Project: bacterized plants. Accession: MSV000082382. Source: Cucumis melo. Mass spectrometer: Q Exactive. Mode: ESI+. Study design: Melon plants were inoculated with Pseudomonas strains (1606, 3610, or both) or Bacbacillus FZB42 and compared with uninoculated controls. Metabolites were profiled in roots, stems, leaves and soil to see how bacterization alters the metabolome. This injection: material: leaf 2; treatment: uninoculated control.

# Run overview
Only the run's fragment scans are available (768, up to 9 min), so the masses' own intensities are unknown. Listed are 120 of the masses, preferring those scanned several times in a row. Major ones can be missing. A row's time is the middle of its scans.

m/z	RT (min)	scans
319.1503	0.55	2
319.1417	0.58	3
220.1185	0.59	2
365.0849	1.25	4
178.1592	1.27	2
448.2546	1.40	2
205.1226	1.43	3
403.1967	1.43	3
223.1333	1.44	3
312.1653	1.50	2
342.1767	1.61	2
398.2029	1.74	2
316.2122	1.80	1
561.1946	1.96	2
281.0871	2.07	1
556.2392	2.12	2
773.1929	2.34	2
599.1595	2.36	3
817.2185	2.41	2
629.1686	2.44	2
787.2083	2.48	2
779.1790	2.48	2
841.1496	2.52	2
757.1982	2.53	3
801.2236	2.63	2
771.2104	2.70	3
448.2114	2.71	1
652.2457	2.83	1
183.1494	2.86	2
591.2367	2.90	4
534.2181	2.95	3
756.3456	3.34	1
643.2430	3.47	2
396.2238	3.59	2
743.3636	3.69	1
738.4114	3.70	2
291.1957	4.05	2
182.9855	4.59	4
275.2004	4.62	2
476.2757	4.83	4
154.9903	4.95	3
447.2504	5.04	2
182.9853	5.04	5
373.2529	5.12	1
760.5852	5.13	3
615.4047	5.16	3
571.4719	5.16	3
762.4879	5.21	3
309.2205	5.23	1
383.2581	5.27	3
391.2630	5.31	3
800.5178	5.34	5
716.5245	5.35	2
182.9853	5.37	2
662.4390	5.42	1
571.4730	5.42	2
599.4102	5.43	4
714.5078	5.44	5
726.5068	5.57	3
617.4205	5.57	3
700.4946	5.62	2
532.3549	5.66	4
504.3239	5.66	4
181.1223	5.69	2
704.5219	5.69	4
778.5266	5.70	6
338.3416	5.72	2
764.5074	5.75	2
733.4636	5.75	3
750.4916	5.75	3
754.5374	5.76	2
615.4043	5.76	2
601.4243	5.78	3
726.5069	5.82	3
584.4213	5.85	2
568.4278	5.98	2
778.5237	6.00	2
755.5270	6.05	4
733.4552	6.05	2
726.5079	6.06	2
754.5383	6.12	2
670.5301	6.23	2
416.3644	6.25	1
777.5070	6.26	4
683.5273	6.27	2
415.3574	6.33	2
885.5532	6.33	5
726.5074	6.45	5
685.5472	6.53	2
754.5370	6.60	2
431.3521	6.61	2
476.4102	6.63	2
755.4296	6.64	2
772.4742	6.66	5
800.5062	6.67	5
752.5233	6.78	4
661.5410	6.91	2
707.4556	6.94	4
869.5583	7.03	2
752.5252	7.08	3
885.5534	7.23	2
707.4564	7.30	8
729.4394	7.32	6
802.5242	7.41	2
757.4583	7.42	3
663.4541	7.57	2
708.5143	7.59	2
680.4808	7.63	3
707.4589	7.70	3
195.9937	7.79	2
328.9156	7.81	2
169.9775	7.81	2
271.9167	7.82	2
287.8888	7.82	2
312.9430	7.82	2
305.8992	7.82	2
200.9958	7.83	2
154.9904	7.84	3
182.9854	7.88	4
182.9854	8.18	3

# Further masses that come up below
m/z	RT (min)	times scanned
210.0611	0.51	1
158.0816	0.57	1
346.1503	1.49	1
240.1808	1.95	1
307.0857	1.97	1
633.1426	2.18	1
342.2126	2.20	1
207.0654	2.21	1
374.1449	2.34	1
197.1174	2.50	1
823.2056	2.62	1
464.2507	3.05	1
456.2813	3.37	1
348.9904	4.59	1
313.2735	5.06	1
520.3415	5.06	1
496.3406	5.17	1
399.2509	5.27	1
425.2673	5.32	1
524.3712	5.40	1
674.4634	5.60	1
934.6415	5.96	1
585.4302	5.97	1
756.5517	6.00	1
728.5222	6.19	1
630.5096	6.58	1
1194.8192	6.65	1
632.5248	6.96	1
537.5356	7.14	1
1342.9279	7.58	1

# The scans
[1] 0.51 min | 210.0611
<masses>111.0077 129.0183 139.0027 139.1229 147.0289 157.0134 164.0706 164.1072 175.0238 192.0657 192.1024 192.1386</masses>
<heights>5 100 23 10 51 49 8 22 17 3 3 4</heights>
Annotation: Level 2: Citric acid | C6H8O7 | [M+NH4]+ | C(=O)(O)CC(O)(CC(=O)O)C(=O)O No standard was run, so an isomer is possible. Belongs to Organic acids and derivatives / Carboxylic acids and derivatives.
Assigned peaks:
- 175.0238: C6H7O6+ (H2O + NH3 lost)
- 157.0134: C6H5O5+ (2 H2O + NH3 lost)
- 147.0289: C5H7O5+ (CH5NO2 lost)
- 129.0183: C5H5O4+
- 111.0077: C5H3O3+

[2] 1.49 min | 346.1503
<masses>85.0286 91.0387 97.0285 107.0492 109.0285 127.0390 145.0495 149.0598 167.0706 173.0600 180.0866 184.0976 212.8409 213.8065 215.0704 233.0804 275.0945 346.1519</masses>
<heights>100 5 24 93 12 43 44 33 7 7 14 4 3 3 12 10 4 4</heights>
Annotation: Tentatively O=C(O)CCc1ccc(OC2OC(CO)C(O)C(O)C2O)cc1 or a related isomer (C15H20O8, [M+NH4]+). Estimated probability 0.59. Likely class: Organooxygen compounds.
Assigned peaks:
- 346.1519: C15H24NO8+ precursor
- 233.0804: C13H13O4+
- 215.0704: C13H11O3+
- 180.0866: C6H14NO5+
- 173.0600: C11H9O2+
- 167.0706: C9H11O3+
- 149.0598: C9H9O2+
- 145.0495: C6H9O4+
- 127.0390: C6H7O3+
- 109.0285: C6H5O2+
- 107.0492: C7H7O+
- 97.0285: C5H5O2+
- 91.0387: C3H7O3+
- 85.0286: C4H5O2+

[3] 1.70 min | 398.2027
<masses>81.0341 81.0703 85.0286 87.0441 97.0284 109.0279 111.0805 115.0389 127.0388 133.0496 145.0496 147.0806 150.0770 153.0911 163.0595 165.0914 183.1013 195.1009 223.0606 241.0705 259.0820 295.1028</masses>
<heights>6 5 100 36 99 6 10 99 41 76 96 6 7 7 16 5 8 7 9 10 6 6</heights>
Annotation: Tentatively C=C(C)CCOC1OC(COC2OCC(O)C(O)C2O)C(O)C(O)C1O or a related isomer (C16H28O10, [M+NH4]+). Estimated probability 0.52. Likely class: Fatty Acyls.
Assigned peaks:
- 295.1028: C11H19O9+
- 195.1009: C11H15O3+
- 183.1013: C10H15O3+
- 165.0914: C10H13O2+
- 163.0595: C6H11O5+
- 153.0911: C9H13O2+
- 150.0770: C5H12NO4+
- 147.0806: C10H11O+
- 145.0496: C6H9O4+
- 133.0496: C5H9O4+
- 127.0388: C6H7O3+
- 115.0389: C5H7O3+
- 111.0805: C7H11O+
- 109.0279: C6H5O2+
- 97.0284: C5H5O2+
- 87.0441: C4H7O2+
- 85.0286: C4H5O2+
- 81.0703: C6H9+
- 81.0341: C5H5O+
Chance of each structure for C16H28O10 [M+NH4]+:
- C=C(C)CCOC1OC(COC2OCC(O)C(O)C2O)C(O)C(O)C1O (0.08)
- C=C(C)CCOC1OC(COC2OC(CO)C(O)C2O)C(O)C(O)C1O (0.05)
- CCC=CCOC1OC(COC2OCC(O)C(O)C2O)C(O)C(O)C1O (0.05)
- something else (0.82)

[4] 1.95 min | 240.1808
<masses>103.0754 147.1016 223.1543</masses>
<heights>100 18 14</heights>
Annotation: Best structure, with high confidence: Tetraglyme, COCCOCCOCCOCCOC (C10H22O5, [M+NH4]+). Estimated probability 0.97. Likely class: Organooxygen compounds.
Assigned peaks:
- 223.1543: C10H23O5+ (NH3 lost)
- 147.1016: C7H15O3+ (*CCOCCOCCOC)
- 103.0754: C5H11O2+ (*CCOCCOC)
Chance of each structure for C10H22O5 [M+NH4]+:
- Tetraglyme, COCCOCCOCCOCCOC (0.97)
- something else (0.03)

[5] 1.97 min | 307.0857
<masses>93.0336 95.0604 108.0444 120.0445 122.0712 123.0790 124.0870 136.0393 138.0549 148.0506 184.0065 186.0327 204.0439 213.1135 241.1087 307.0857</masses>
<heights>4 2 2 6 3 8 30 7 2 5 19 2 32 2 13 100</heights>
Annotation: [M+H]+ of C13H14N4O3S, probably Cc1cc(C)nc(NS(=O)(=O)c2ccc(NC=O)cc2)n1. Estimated probability 0.73. Likely class: Benzene and substituted derivatives.
Assigned peaks:
- 307.0857: C13H15N4O3S+ precursor
- 241.1087: C13H13N4O+ (H2O2S lost)
- 213.1135: C12H13N4+ (CH2O3S lost)
- 204.0439: C6H10N3O3S+
- 186.0327: C6H8N3O2S+ (*S(=O)(=O)Nc1nc(C)cc(C)n1)
- 184.0065: C7H6NO3S+ (*S(=O)(=O)c1ccc(NC=O)cc1)
- 148.0506: C7H6N3O+
- 138.0549: C7H8NO2+
- 136.0393: C7H6NO2+
- 124.0870: C6H10N3+ (*Nc1nc(C)cc(C)n1)
- 123.0790: C6H9N3+•
- 122.0712: C6H8N3+ (*Nc1nc(C)cc(C)n1)
- 120.0445: C7H6NO+ (*c1ccc(NC=O)cc1)
- 108.0444: C6H6NO+
- 95.0604: C5H7N2+
- 93.0336: C6H5O+
Chance of each structure for C13H14N4O3S [M+H]+:
- Cc1cc(C)nc(NS(=O)(=O)c2ccc(NC=O)cc2)n1 (0.73)
- something else (0.27)

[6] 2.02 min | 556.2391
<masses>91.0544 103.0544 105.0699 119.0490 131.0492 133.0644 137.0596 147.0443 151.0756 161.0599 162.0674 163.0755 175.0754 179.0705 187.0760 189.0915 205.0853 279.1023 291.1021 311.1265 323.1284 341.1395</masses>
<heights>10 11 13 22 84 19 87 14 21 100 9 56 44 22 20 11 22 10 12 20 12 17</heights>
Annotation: Tentatively COc1cc(C(OC2OC(CO)C(O)C(O)C2O)C(CO)Oc2ccc(C=CCO)cc2OC)ccc1O or a related isomer (C26H34O12, [M+NH4]+). Estimated probability 0.53.
Assigned peaks:
- 291.1021: C19H15O3+
- 279.1023: C18H15O3+
- 205.0853: C12H13O3+
- 189.0915: C12H13O2+
- 187.0760: C12H11O2+
- 179.0705: C10H11O3+
- 175.0754: C11H11O2+
- 163.0755: C10H11O2+
- 161.0599: C10H9O2+
- 151.0756: C9H11O2+
- 147.0443: C9H7O2+
- 137.0596: C8H9O2+
- 133.0644: C9H9O+
- 131.0492: C9H7O+
- 119.0490: C8H7O+
- 105.0699: C8H9+
- 103.0544: C8H7+
- 91.0544: C7H7+

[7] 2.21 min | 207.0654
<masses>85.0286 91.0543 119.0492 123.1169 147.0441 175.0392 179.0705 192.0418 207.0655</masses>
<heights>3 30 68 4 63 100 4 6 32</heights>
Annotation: Level 2: Sinapic acid | C11H12O5 | [M+H-H2O]+ | COc1cc(C=CC(=O)O)cc(OC)c1O. (Cinnamic acids and derivatives).
Assigned peaks:
- 207.0655: C11H11O4+ precursor
- 179.0705: C10H11O3+ (CO lost)
- 175.0392: C10H7O3+ (CH4O lost)
- 147.0441: C9H7O2+ coumaroyl acylium
- 119.0492: C8H7O+ (C3H4O3 lost)
- 91.0543: C7H7+ benzyl/tropylium

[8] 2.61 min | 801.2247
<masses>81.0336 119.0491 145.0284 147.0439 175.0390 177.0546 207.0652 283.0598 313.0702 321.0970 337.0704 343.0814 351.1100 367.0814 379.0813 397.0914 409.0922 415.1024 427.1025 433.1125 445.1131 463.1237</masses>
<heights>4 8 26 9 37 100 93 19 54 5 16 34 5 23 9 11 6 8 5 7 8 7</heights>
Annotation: Tentatively 6'''-O-Sinapoylsaponarin, COc1cc(C=CC(=O)OCC2OC(Oc3cc4oc(-c5ccc(O)cc5)cc(=O)c4c(O)c3C3OC(CO)C(O)C(O)C3O)C(O)C(O)C2O)cc(OC)c1O or a related isomer (C38H40O19, [M+H]+). Estimated probability 0.52. Likely class: Flavonoids.
Assigned peaks:
- 463.1237: C22H23O11+
- 445.1131: C22H21O10+
- 433.1125: C21H21O10+
- 427.1025: C22H19O9+
- 415.1024: C21H19O9+
- 409.0922: C22H17O8+
- 397.0914: C21H17O8+
- 379.0813: C21H15O7+
- 367.0814: C20H15O7+
- 343.0814: C18H15O7+
- 337.0704: C19H13O6+
- 321.0970: C16H17O7+
- 313.0702: C17H13O6+
- 283.0598: C16H11O5+
- 207.0652: C11H11O4+
- 177.0546: C10H9O3+
- 175.0390: C10H7O3+
- 147.0439: C9H7O2+
- 145.0284: C9H5O2+
- 119.0491: C8H7O+
- 81.0336: C5H5O+
Chance of each structure for C38H40O19 [M+H]+:
- 6'''-O-Sinapoylsaponarin, COc1cc(C=CC(=O)OCC2OC(Oc3cc4oc(-c5ccc(O)cc5)cc(=O)c4c(O)c3C3OC(CO)C(O)C(O)C3O)C(O)C(O)C2O)cc(OC)c1O (0.15)
- 2''-O-(6-sinapoylglucosyl)isovitexin, COc1cc(C=CC(=O)OCC2OC(OC3C(c4c(O)cc5oc(-c6ccc(O)cc6)cc(=O)c5c4O)OC(CO)C(O)C3O)C(O)C(O)C2O)cc(OC)c1O (0.09)
- something else (0.76)

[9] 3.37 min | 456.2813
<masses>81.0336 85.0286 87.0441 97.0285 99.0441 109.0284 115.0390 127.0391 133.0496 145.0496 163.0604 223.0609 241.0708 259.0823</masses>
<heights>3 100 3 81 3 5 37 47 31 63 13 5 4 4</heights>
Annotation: Tentatively CCCCCCCCOC1OC(COC2OC(C)C(O)C(O)C2O)C(O)C(O)C1O or a related isomer (C20H38O10, [M+NH4]+). Estimated probability 0.52. Likely class: Fatty Acyls.
Assigned peaks:
- 241.0708: C11H13O6+
- 223.0609: C11H11O5+
- 163.0604: C6H11O5+
- 145.0496: C6H9O4+
- 133.0496: C5H9O4+
- 127.0391: C6H7O3+
- 115.0390: C5H7O3+
- 109.0284: C6H5O2+
- 97.0285: C5H5O2+
- 85.0286: C4H5O2+

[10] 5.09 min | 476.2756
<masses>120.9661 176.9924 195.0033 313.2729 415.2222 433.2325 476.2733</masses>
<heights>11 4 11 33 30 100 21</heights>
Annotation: LPE 16:0, C21H44NO7P, [M+Na]+ (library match). Class: lysophosphatidylethanolamine.
Assigned peaks:
- 476.2733: C21H44NNaO7P+ precursor
- 433.2325: C19H39NaO7P+ (C2H5N lost)
- 415.2222: C19H37NaO6P+ (C2H7NO lost)
- 313.2729: C19H37O3+
- 195.0033: C3H9NaO6P+
- 176.9924: C3H7NaO5P+

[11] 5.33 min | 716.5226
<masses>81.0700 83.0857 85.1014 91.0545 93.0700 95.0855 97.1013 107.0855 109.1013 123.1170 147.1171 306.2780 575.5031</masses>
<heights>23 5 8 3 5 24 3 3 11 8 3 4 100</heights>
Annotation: PE 34:2, C39H74NO8P, [M+H]+; phosphatidylethanolamine by its class-specific fragments.
Assigned peaks:
- 575.5031: C37H67O4+
- 123.1170: C9H15+
- 109.1013: C8H13+
- 95.0855: C7H11+
- 93.0700: C7H9+
- 85.1014: C6H13+
- 83.0857: C6H11+
- 81.0700: C6H9+

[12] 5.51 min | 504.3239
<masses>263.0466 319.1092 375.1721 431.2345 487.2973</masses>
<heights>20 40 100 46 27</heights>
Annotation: [M+NH4]+ of C29H43O4P; best candidate, uncertain: CC(C)(C)c1cc2c(c(C(C)(C)C)c1)OP(=O)(O)Oc1c(cc(C(C)(C)C)cc1C(C)(C)C)C2. Estimated probability 0.63.
Assigned peaks:
- 487.2973: C29H44O4P+ (NH3 lost)
- 431.2345: C25H36O4P+ (C4H11N lost)
- 375.1721: C21H28O4P+
- 319.1092: C17H20O4P+
- 263.0466: C13H12O4P+
Chance of each structure for C29H43O4P [M+NH4]+:
- CC(C)(C)c1cc2c(c(C(C)(C)C)c1)OP(=O)(O)Oc1c(cc(C(C)(C)C)cc1C(C)(C)C)C2 (0.63)
- something else (0.37)

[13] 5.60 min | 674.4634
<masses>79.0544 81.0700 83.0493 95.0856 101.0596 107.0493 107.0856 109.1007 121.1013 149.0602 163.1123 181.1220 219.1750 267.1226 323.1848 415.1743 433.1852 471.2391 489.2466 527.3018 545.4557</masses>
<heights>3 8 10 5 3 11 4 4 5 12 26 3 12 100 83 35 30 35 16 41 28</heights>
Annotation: [M+NH4]+ of C39H60O8, probably CC(C)(C)c1cc(CCC(=O)OCC(CO)(CO)COC(=O)CCc2cc(C(C)(C)C)c(O)c(C(C)(C)C)c2)cc(C(C)(C)C)c1O. Estimated probability 0.76. Likely class: Benzene and substituted derivatives.
Assigned peaks:
- 545.4557: C35H61O4+
- 433.1852: C23H29O8+
- 323.1848: C18H27O5+
- 267.1226: C14H19O5+
- 219.1750: C15H23O+ (*Cc1cc(C(C)(C)C)c(O)c(C(C)(C)C)c1)
- 163.1123: C11H15O+
- 149.0602: C9H9O2+
- 121.1013: C9H13+
- 107.0856: C8H11+
- 107.0493: C7H7O+ hydroxybenzyl
- 95.0856: C7H11+
- 83.0493: C5H7O+
- 81.0700: C6H9+
Chance of each structure for C39H60O8 [M+NH4]+:
- CC(C)(C)c1cc(CCC(=O)OCC(CO)(CO)COC(=O)CCc2cc(C(C)(C)C)c(O)c(C(C)(C)C)c2)cc(C(C)(C)C)c1O (0.76)
- something else (0.24)

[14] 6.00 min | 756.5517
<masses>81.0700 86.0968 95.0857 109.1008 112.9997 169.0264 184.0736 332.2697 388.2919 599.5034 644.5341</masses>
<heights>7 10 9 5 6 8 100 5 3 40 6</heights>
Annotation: Lipid: PC 34:3 (C42H78NO8P, [M+H]+).
Assigned peaks:
- 599.5034: C39H67O4+
- 184.0736: C5H15NO4P+
- 169.0264: C4H10O5P+
- 112.9997: CH6O4P+
- 109.1008: C8H13+
- 95.0857: C7H11+
- 86.0968: C5H12N+
- 81.0700: C6H9+

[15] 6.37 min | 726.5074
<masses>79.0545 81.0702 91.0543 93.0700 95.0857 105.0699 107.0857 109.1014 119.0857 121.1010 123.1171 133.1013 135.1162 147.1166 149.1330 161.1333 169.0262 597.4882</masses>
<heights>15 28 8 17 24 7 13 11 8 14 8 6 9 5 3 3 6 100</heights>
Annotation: Tentatively CCC=CCC=CCC=CCCCCCCCC(=O)OC(COC(=O)CCCCCCCC=CCC=CCCCCC)COP(=O)(O)OC or a related isomer (C40H69O8P, [M+NH4]+). Estimated probability 0.66. Likely class: Glycerophospholipids.
Assigned peaks:
- 597.4882: C39H65O4+
- 169.0262: C4H10O5P+
- 147.1166: C11H15+
- 135.1162: C10H15+
- 133.1013: C10H13+
- 123.1171: C9H15+
- 121.1010: C9H13+
- 119.0857: C9H11+
- 109.1014: C8H13+
- 107.0857: C8H11+
- 105.0699: C8H9+
- 95.0857: C7H11+
- 93.0700: C7H9+
- 91.0543: C7H7+
- 81.0702: C6H9+
- 79.0545: C6H7+

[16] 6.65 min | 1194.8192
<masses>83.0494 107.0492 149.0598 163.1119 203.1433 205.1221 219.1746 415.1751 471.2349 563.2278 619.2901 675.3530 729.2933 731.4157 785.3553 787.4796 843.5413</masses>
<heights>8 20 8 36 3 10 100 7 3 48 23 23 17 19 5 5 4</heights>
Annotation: [M+NH4]+ of C73H108O12, probably Antioxidant 1010, CC(C)(C)c1cc(CCC(=O)OCC(COC(=O)CCc2cc(C(C)(C)C)c(O)c(C(C)(C)C)c2)(COC(=O)CCc2cc(C(C)(C)C)c(O)c(C(C)(C)C)c2)COC(=O)CCc2cc(C(C)(C)C)c(O)c(C(C)(C)C)c2)cc(C(C)(C)C)c1O. Estimated probability 0.85.
Assigned peaks:
- 843.5413: C52H75O9+
- 787.4796: C48H67O9+
- 785.3553: C45H53O12+
- 731.4157: C44H59O9+
- 729.2933: C41H45O12+
- 675.3530: C40H51O9+
- 415.1751: C23H27O7+
- 219.1746: C15H23O+ (*Cc1cc(C(C)(C)C)c(O)c(C(C)(C)C)c1)
- 205.1221: C13H17O2+
- 163.1119: C11H15O+
- 149.0598: C9H9O2+
- 107.0492: C7H7O+ hydroxybenzyl
- 83.0494: C5H7O+
Chance of each structure for C73H108O12 [M+NH4]+:
- Antioxidant 1010, CC(C)(C)c1cc(CCC(=O)OCC(COC(=O)CCc2cc(C(C)(C)C)c(O)c(C(C)(C)C)c2)(COC(=O)CCc2cc(C(C)(C)C)c(O)c(C(C)(C)C)c2)COC(=O)CCc2cc(C(C)(C)C)c(O)c(C(C)(C)C)c2)cc(C(C)(C)C)c1O (0.85)
- something else (0.15)

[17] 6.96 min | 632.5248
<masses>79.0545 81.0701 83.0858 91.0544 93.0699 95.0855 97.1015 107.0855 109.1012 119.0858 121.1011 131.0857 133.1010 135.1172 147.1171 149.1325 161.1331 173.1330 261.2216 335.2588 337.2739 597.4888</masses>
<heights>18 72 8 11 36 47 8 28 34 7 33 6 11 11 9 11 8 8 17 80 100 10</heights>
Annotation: DG 18:2_18:3, C39H66O5, [M+NH4]+; diacylglycerol by its class-specific fragments. Chain lengths come from the fragments; sn-positions and double-bond positions are open.
Assigned peaks:
- 597.4888: C39H65O4+ (H2O + NH3 lost)
- 337.2739: C21H37O3+
- 335.2588: C21H35O3+
- 261.2216: C18H29O+
- 173.1330: C13H17+
- 161.1331: C12H17+
- 149.1325: C11H17+
- 147.1171: C11H15+
- 135.1172: C10H15+
- 133.1010: C10H13+
- 131.0857: C10H11+
- 121.1011: C9H13+
- 119.0858: C9H11+
- 109.1012: C8H13+
- 107.0855: C8H11+
- 97.1015: C7H13+
- 95.0855: C7H11+
- 93.0699: C7H9+
- 91.0544: C7H7+
- 83.0858: C6H11+
- 81.0701: C6H9+
- 79.0545: C6H7+

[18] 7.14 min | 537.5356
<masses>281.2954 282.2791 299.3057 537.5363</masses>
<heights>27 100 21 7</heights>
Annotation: Likely N-[2-(hexadecanoylamino)ethyl]hexadecanamide, CCCCCCCCCCCCCCCC(=O)NCCNC(=O)CCCCCCCCCCCCCCC or a close isomer (C34H68N2O2, [M+H]+). Estimated probability 0.73. Likely class: Fatty Acyls.
Assigned peaks:
- 537.5363: C34H69N2O2+ precursor
- 299.3057: C18H39N2O+
- 282.2791: C18H36NO+
- 281.2954: C18H37N2+

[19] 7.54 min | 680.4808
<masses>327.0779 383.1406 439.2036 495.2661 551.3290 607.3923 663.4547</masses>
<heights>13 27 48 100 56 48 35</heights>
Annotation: [M+NH4]+ of C42H63O4P, probably Tris(2,4-di-tert-butylphenyl)phosphate, CC(C)(C)c1ccc(OP(=O)(Oc2ccc(C(C)(C)C)cc2C(C)(C)C)Oc2ccc(C(C)(C)C)cc2C(C)(C)C)c(C(C)(C)C)c1. Estimated probability 0.84. Likely class: Organic phosphoric acids and derivatives.
Assigned peaks:
- 663.4547: C42H64O4P+ (NH3 lost)
- 607.3923: C38H56O4P+ (C4H11N lost)
- 551.3290: C34H48O4P+
- 495.2661: C30H40O4P+
- 439.2036: C26H32O4P+
- 383.1406: C22H24O4P+
- 327.0779: C18H16O4P+
Chance of each structure for C42H63O4P [M+NH4]+:
- Tris(2,4-di-tert-butylphenyl)phosphate, CC(C)(C)c1ccc(OP(=O)(Oc2ccc(C(C)(C)C)cc2C(C)(C)C)Oc2ccc(C(C)(C)C)cc2C(C)(C)C)c(C(C)(C)C)c1 (0.84)
- something else (0.16)

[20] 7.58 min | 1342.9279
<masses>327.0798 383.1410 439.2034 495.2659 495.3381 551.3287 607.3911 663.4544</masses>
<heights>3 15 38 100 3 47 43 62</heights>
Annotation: Comes out with scan 19, and together they fit one molecule, C42H63O4P, as [M+NH4]+ there and [2M+NH4]+ here. [2M+NH4]+ of C42H63O4P; best candidate, uncertain: Tris(2,4-di-tert-butylphenyl)phosphate, CC(C)(C)c1ccc(OP(=O)(Oc2ccc(C(C)(C)C)cc2C(C)(C)C)Oc2ccc(C(C)(C)C)cc2C(C)(C)C)c(C(C)(C)C)c1. This ion alone may not settle the call. Estimated probability 0.63.
Assigned peaks:
- 495.2659: C30H40O4P+
- 439.2034: C26H32O4P+
- 383.1410: C22H24O4P+

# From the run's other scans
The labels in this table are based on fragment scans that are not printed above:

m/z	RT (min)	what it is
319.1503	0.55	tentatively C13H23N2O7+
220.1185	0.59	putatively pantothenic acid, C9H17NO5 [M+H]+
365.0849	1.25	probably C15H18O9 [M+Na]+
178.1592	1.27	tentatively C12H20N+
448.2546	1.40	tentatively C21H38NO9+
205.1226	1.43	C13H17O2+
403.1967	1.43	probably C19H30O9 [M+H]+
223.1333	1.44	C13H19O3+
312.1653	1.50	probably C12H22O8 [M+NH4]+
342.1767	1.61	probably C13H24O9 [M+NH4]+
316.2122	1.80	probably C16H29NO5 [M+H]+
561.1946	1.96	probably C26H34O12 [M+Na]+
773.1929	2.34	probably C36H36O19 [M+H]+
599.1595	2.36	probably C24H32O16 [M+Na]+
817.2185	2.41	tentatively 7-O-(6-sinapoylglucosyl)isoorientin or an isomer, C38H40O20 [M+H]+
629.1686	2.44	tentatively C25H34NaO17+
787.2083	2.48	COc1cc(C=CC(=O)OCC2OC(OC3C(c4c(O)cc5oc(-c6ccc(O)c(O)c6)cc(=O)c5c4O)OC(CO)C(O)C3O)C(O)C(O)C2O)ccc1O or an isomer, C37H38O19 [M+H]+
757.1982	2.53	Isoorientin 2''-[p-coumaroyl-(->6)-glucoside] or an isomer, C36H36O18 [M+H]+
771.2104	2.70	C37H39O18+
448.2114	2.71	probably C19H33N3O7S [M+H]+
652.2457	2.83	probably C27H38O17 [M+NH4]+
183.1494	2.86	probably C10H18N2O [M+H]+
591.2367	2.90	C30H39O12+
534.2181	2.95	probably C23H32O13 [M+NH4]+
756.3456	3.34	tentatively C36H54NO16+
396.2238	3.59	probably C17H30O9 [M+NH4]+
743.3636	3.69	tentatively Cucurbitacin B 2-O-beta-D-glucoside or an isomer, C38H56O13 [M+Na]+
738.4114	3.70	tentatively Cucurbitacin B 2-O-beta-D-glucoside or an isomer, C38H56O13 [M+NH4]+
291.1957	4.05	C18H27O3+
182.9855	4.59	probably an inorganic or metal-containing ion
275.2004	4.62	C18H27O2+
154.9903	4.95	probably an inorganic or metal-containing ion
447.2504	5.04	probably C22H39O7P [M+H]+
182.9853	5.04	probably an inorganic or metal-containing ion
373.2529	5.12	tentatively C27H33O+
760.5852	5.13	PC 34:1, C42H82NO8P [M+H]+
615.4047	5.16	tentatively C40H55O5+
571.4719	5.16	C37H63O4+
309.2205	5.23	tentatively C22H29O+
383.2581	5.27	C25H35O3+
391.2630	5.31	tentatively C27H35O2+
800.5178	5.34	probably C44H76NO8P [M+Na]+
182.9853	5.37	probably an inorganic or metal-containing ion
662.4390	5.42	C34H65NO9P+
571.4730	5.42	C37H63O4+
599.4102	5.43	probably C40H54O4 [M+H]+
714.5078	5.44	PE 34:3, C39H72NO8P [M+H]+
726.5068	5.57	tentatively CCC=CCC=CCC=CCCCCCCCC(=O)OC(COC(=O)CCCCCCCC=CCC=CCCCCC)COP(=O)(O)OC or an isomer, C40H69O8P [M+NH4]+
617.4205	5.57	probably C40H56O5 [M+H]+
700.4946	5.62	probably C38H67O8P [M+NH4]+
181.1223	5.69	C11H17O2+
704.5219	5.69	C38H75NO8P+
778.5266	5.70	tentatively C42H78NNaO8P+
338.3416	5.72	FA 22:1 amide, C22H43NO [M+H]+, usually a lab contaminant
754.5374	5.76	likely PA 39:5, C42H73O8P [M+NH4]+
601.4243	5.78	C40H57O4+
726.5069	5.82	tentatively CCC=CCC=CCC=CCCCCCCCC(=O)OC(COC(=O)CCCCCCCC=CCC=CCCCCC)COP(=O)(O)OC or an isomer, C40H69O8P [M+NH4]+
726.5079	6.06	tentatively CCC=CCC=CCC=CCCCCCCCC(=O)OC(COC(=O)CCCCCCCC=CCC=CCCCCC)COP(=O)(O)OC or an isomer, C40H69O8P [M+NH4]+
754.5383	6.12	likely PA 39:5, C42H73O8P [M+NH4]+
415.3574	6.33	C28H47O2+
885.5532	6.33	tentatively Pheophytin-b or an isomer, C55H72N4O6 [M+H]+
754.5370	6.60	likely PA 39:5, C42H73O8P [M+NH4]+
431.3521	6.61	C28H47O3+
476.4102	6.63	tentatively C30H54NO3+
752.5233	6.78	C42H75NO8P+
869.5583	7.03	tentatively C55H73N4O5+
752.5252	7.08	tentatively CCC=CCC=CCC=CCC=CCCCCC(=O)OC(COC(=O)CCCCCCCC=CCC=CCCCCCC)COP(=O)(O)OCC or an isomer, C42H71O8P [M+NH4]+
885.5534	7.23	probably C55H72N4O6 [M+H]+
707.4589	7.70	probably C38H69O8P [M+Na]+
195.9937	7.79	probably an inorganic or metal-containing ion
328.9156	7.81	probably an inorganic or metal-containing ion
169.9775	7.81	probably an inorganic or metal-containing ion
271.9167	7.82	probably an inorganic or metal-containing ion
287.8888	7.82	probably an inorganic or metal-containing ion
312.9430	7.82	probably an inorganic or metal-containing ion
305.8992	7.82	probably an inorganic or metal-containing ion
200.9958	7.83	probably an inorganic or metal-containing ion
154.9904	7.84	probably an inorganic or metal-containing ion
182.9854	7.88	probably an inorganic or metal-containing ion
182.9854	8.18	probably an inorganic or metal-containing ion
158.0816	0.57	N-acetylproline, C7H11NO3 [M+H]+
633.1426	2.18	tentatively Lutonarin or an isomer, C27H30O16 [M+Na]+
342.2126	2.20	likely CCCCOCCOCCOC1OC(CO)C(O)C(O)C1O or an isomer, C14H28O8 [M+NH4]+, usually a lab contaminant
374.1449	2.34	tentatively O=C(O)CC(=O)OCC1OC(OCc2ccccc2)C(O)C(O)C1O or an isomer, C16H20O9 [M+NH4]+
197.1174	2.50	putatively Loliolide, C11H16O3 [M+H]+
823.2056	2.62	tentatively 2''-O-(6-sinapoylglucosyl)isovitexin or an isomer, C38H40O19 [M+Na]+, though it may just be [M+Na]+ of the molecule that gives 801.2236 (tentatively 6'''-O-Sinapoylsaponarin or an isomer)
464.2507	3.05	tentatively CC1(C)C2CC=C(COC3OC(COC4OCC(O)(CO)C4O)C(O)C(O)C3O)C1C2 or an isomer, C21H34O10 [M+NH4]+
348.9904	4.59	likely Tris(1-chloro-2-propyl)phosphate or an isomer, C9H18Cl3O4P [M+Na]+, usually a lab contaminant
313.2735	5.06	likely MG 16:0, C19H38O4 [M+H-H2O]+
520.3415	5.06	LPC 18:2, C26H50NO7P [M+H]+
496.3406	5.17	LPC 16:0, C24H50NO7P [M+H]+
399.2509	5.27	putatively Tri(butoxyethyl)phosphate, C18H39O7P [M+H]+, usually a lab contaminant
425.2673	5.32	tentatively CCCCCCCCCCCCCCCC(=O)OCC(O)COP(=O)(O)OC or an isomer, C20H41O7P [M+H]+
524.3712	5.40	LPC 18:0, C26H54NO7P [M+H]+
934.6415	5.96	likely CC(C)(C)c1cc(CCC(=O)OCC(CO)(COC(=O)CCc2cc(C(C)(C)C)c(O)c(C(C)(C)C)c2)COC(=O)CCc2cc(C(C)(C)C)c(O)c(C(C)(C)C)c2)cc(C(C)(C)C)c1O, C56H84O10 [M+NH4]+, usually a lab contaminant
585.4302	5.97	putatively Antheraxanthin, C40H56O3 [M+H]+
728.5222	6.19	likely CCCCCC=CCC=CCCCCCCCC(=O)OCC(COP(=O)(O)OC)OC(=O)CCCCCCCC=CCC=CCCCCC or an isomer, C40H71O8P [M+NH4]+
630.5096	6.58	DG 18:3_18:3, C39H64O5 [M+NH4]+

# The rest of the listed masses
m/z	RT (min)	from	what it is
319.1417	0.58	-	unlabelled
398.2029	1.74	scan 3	tentatively C=C(C)CCOC1OC(COC2OCC(O)C(O)C2O)C(O)C(O)C1O or an isomer, C16H28O10 [M+NH4]+
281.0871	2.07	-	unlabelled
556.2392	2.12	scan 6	tentatively COc1cc(C(OC2OC(CO)C(O)C(O)C2O)C(CO)Oc2ccc(C=CCO)cc2OC)ccc1O or an isomer, C26H34O12 [M+NH4]+
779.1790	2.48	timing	probably [M+Na]+ of the molecule that gives 757.1982 (C36H36O18)
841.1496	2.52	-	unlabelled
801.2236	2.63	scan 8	tentatively 6'''-O-Sinapoylsaponarin or an isomer, C38H40O19 [M+H]+
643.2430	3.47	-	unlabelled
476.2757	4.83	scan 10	putatively LPE 16:0, C21H44NO7P [M+Na]+
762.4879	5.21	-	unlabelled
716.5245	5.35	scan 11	PE 34:2, C39H74NO8P [M+H]+
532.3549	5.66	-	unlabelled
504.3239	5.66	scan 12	tentatively CC(C)(C)c1cc2c(c(C(C)(C)C)c1)OP(=O)(O)Oc1c(cc(C(C)(C)C)cc1C(C)(C)C)C2, C29H43O4P [M+NH4]+, usually a lab contaminant
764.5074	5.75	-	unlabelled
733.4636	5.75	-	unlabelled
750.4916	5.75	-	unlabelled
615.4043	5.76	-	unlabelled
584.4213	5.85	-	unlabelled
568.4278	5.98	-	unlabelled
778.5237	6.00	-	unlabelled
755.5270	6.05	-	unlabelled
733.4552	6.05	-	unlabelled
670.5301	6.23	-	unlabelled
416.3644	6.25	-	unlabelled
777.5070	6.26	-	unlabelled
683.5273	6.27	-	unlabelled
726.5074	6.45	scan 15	tentatively CCC=CCC=CCC=CCCCCCCCC(=O)OC(COC(=O)CCCCCCCC=CCC=CCCCCC)COP(=O)(O)OC or an isomer, C40H69O8P [M+NH4]+
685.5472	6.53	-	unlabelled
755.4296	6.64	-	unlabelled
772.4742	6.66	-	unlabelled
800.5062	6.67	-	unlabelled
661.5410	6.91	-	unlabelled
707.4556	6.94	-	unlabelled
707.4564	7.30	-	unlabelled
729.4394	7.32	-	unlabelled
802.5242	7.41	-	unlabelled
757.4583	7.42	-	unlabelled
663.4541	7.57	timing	probably [M+H]+ of the molecule that gives 680.4808 (likely Tris(2,4-di-tert-butylphenyl)phosphate), usually a lab contaminant
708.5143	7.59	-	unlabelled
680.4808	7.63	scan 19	likely Tris(2,4-di-tert-butylphenyl)phosphate, C42H63O4P [M+NH4]+, usually a lab contaminant
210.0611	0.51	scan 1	putatively Citric acid, C6H8O7 [M+NH4]+
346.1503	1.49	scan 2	tentatively O=C(O)CCc1ccc(OC2OC(CO)C(O)C(O)C2O)cc1 or an isomer, C15H20O8 [M+NH4]+
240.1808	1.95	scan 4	Tetraglyme, C10H22O5 [M+NH4]+, usually a lab contaminant
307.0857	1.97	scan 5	likely Cc1cc(C)nc(NS(=O)(=O)c2ccc(NC=O)cc2)n1, C13H14N4O3S [M+H]+
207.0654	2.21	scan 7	putatively Sinapic acid, C11H12O5 [M+H-H2O]+
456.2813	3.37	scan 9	tentatively CCCCCCCCOC1OC(COC2OC(C)C(O)C(O)C2O)C(O)C(O)C1O or an isomer, C20H38O10 [M+NH4]+
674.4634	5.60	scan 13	likely CC(C)(C)c1cc(CCC(=O)OCC(CO)(CO)COC(=O)CCc2cc(C(C)(C)C)c(O)c(C(C)(C)C)c2)cc(C(C)(C)C)c1O, C39H60O8 [M+NH4]+, usually a lab contaminant
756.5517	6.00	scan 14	PC 34:3, C42H78NO8P [M+H]+
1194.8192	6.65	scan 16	likely Antioxidant 1010, C73H108O12 [M+NH4]+, usually a lab contaminant
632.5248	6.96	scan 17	DG 18:2_18:3, C39H66O5 [M+NH4]+
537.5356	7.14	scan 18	likely N-[2-(hexadecanoylamino)ethyl]hexadecanamide or an isomer, C34H68N2O2 [M+H]+, usually a lab contaminant
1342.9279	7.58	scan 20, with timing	probably [2M+NH4]+ of the molecule that gives 680.4808 (likely Tris(2,4-di-tert-butylphenyl)phosphate), usually a lab contaminant

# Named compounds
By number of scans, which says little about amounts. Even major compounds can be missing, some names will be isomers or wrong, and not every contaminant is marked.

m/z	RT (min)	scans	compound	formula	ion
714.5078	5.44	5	PE 34:3	C39H72NO8P	[M+H]+
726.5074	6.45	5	tentatively CCC=CCC=CCC=CCCCCCCCC(=O)OC(COC(=O)CCCCCCCC=CCC=CCCCCC)COP(=O)(O)OC or an isomer	C40H69O8P	[M+NH4]+
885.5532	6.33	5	tentatively Pheophytin-b or an isomer	C55H72N4O6	[M+H]+
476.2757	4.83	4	putatively LPE 16:0	C21H44NO7P	[M+Na]+
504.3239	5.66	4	tentatively CC(C)(C)c1cc2c(c(C(C)(C)C)c1)OP(=O)(O)Oc1c(cc(C(C)(C)C)cc1C(C)(C)C)C2, usually a lab contaminant	C29H43O4P	[M+NH4]+
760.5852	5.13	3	PC 34:1	C42H82NO8P	[M+H]+
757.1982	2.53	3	Isoorientin 2''-[p-coumaroyl-(->6)-glucoside] or an isomer	C36H36O18	[M+H]+
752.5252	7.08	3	tentatively CCC=CCC=CCC=CCC=CCCCCC(=O)OC(COC(=O)CCCCCCCC=CCC=CCCCCCC)COP(=O)(O)OCC or an isomer	C42H71O8P	[M+NH4]+
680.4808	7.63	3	likely Tris(2,4-di-tert-butylphenyl)phosphate, usually a lab contaminant	C42H63O4P	[M+NH4]+
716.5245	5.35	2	PE 34:2	C39H74NO8P	[M+H]+
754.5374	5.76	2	likely PA 39:5	C42H73O8P	[M+NH4]+
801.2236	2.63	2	tentatively 6'''-O-Sinapoylsaponarin or an isomer	C38H40O19	[M+H]+
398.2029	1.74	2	tentatively C=C(C)CCOC1OC(COC2OCC(O)C(O)C2O)C(O)C(O)C1O or an isomer	C16H28O10	[M+NH4]+
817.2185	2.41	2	tentatively 7-O-(6-sinapoylglucosyl)isoorientin or an isomer	C38H40O20	[M+H]+
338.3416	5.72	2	FA 22:1 amide, usually a lab contaminant	C22H43NO	[M+H]+
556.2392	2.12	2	tentatively COc1cc(C(OC2OC(CO)C(O)C(O)C2O)C(CO)Oc2ccc(C=CCO)cc2OC)ccc1O or an isomer	C26H34O12	[M+NH4]+
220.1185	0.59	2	putatively pantothenic acid	C9H17NO5	[M+H]+
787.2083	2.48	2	COc1cc(C=CC(=O)OCC2OC(OC3C(c4c(O)cc5oc(-c6ccc(O)c(O)c6)cc(=O)c5c4O)OC(CO)C(O)C3O)C(O)C(O)C2O)ccc1O or an isomer	C37H38O19	[M+H]+
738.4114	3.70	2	tentatively Cucurbitacin B 2-O-beta-D-glucoside or an isomer	C38H56O13	[M+NH4]+
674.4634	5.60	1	likely CC(C)(C)c1cc(CCC(=O)OCC(CO)(CO)COC(=O)CCc2cc(C(C)(C)C)c(O)c(C(C)(C)C)c2)cc(C(C)(C)C)c1O, usually a lab contaminant	C39H60O8	[M+NH4]+
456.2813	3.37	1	tentatively CCCCCCCCOC1OC(COC2OC(C)C(O)C(O)C2O)C(O)C(O)C1O or an isomer	C20H38O10	[M+NH4]+
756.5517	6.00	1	PC 34:3	C42H78NO8P	[M+H]+
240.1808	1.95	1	Tetraglyme, usually a lab contaminant	C10H22O5	[M+NH4]+
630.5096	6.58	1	DG 18:3_18:3	C39H64O5	[M+NH4]+
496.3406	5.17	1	LPC 16:0	C24H50NO7P	[M+H]+
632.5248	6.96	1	DG 18:2_18:3	C39H66O5	[M+NH4]+
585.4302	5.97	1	putatively Antheraxanthin	C40H56O3	[M+H]+
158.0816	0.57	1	N-acetylproline	C7H11NO3	[M+H]+
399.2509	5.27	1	putatively Tri(butoxyethyl)phosphate, usually a lab contaminant	C18H39O7P	[M+H]+
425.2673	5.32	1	tentatively CCCCCCCCCCCCCCCC(=O)OCC(O)COP(=O)(O)OC or an isomer	C20H41O7P	[M+H]+
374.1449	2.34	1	tentatively O=C(O)CC(=O)OCC1OC(OCc2ccccc2)C(O)C(O)C1O or an isomer	C16H20O9	[M+NH4]+
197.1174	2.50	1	putatively Loliolide	C11H16O3	[M+H]+
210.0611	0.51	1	putatively Citric acid	C6H8O7	[M+NH4]+
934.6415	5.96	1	likely CC(C)(C)c1cc(CCC(=O)OCC(CO)(COC(=O)CCc2cc(C(C)(C)C)c(O)c(C(C)(C)C)c2)COC(=O)CCc2cc(C(C)(C)C)c(O)c(C(C)(C)C)c2)cc(C(C)(C)C)c1O, usually a lab contaminant	C56H84O10	[M+NH4]+
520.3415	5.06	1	LPC 18:2	C26H50NO7P	[M+H]+
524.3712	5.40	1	LPC 18:0	C26H54NO7P	[M+H]+
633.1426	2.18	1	tentatively Lutonarin or an isomer	C27H30O16	[M+Na]+
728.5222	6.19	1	likely CCCCCC=CCC=CCCCCCCCC(=O)OCC(COP(=O)(O)OC)OC(=O)CCCCCCCC=CCC=CCCCCC or an isomer	C40H71O8P	[M+NH4]+
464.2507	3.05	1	tentatively CC1(C)C2CC=C(COC3OC(COC4OCC(O)(CO)C4O)C(O)C(O)C3O)C1C2 or an isomer	C21H34O10	[M+NH4]+
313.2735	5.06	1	likely MG 16:0	C19H38O4	[M+H-H2O]+
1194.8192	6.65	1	likely Antioxidant 1010, usually a lab contaminant	C73H108O12	[M+NH4]+
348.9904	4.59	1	likely Tris(1-chloro-2-propyl)phosphate or an isomer, usually a lab contaminant	C9H18Cl3O4P	[M+Na]+
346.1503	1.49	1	tentatively O=C(O)CCc1ccc(OC2OC(CO)C(O)C(O)C2O)cc1 or an isomer	C15H20O8	[M+NH4]+
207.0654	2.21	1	putatively Sinapic acid	C11H12O5	[M+H-H2O]+
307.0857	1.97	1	likely Cc1cc(C)nc(NS(=O)(=O)c2ccc(NC=O)cc2)n1	C13H14N4O3S	[M+H]+
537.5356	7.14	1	likely N-[2-(hexadecanoylamino)ethyl]hexadecanamide or an isomer, usually a lab contaminant	C34H68N2O2	[M+H]+
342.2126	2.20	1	likely CCCCOCCOCCOC1OC(CO)C(O)C(O)C1O or an isomer, usually a lab contaminant	C14H28O8	[M+NH4]+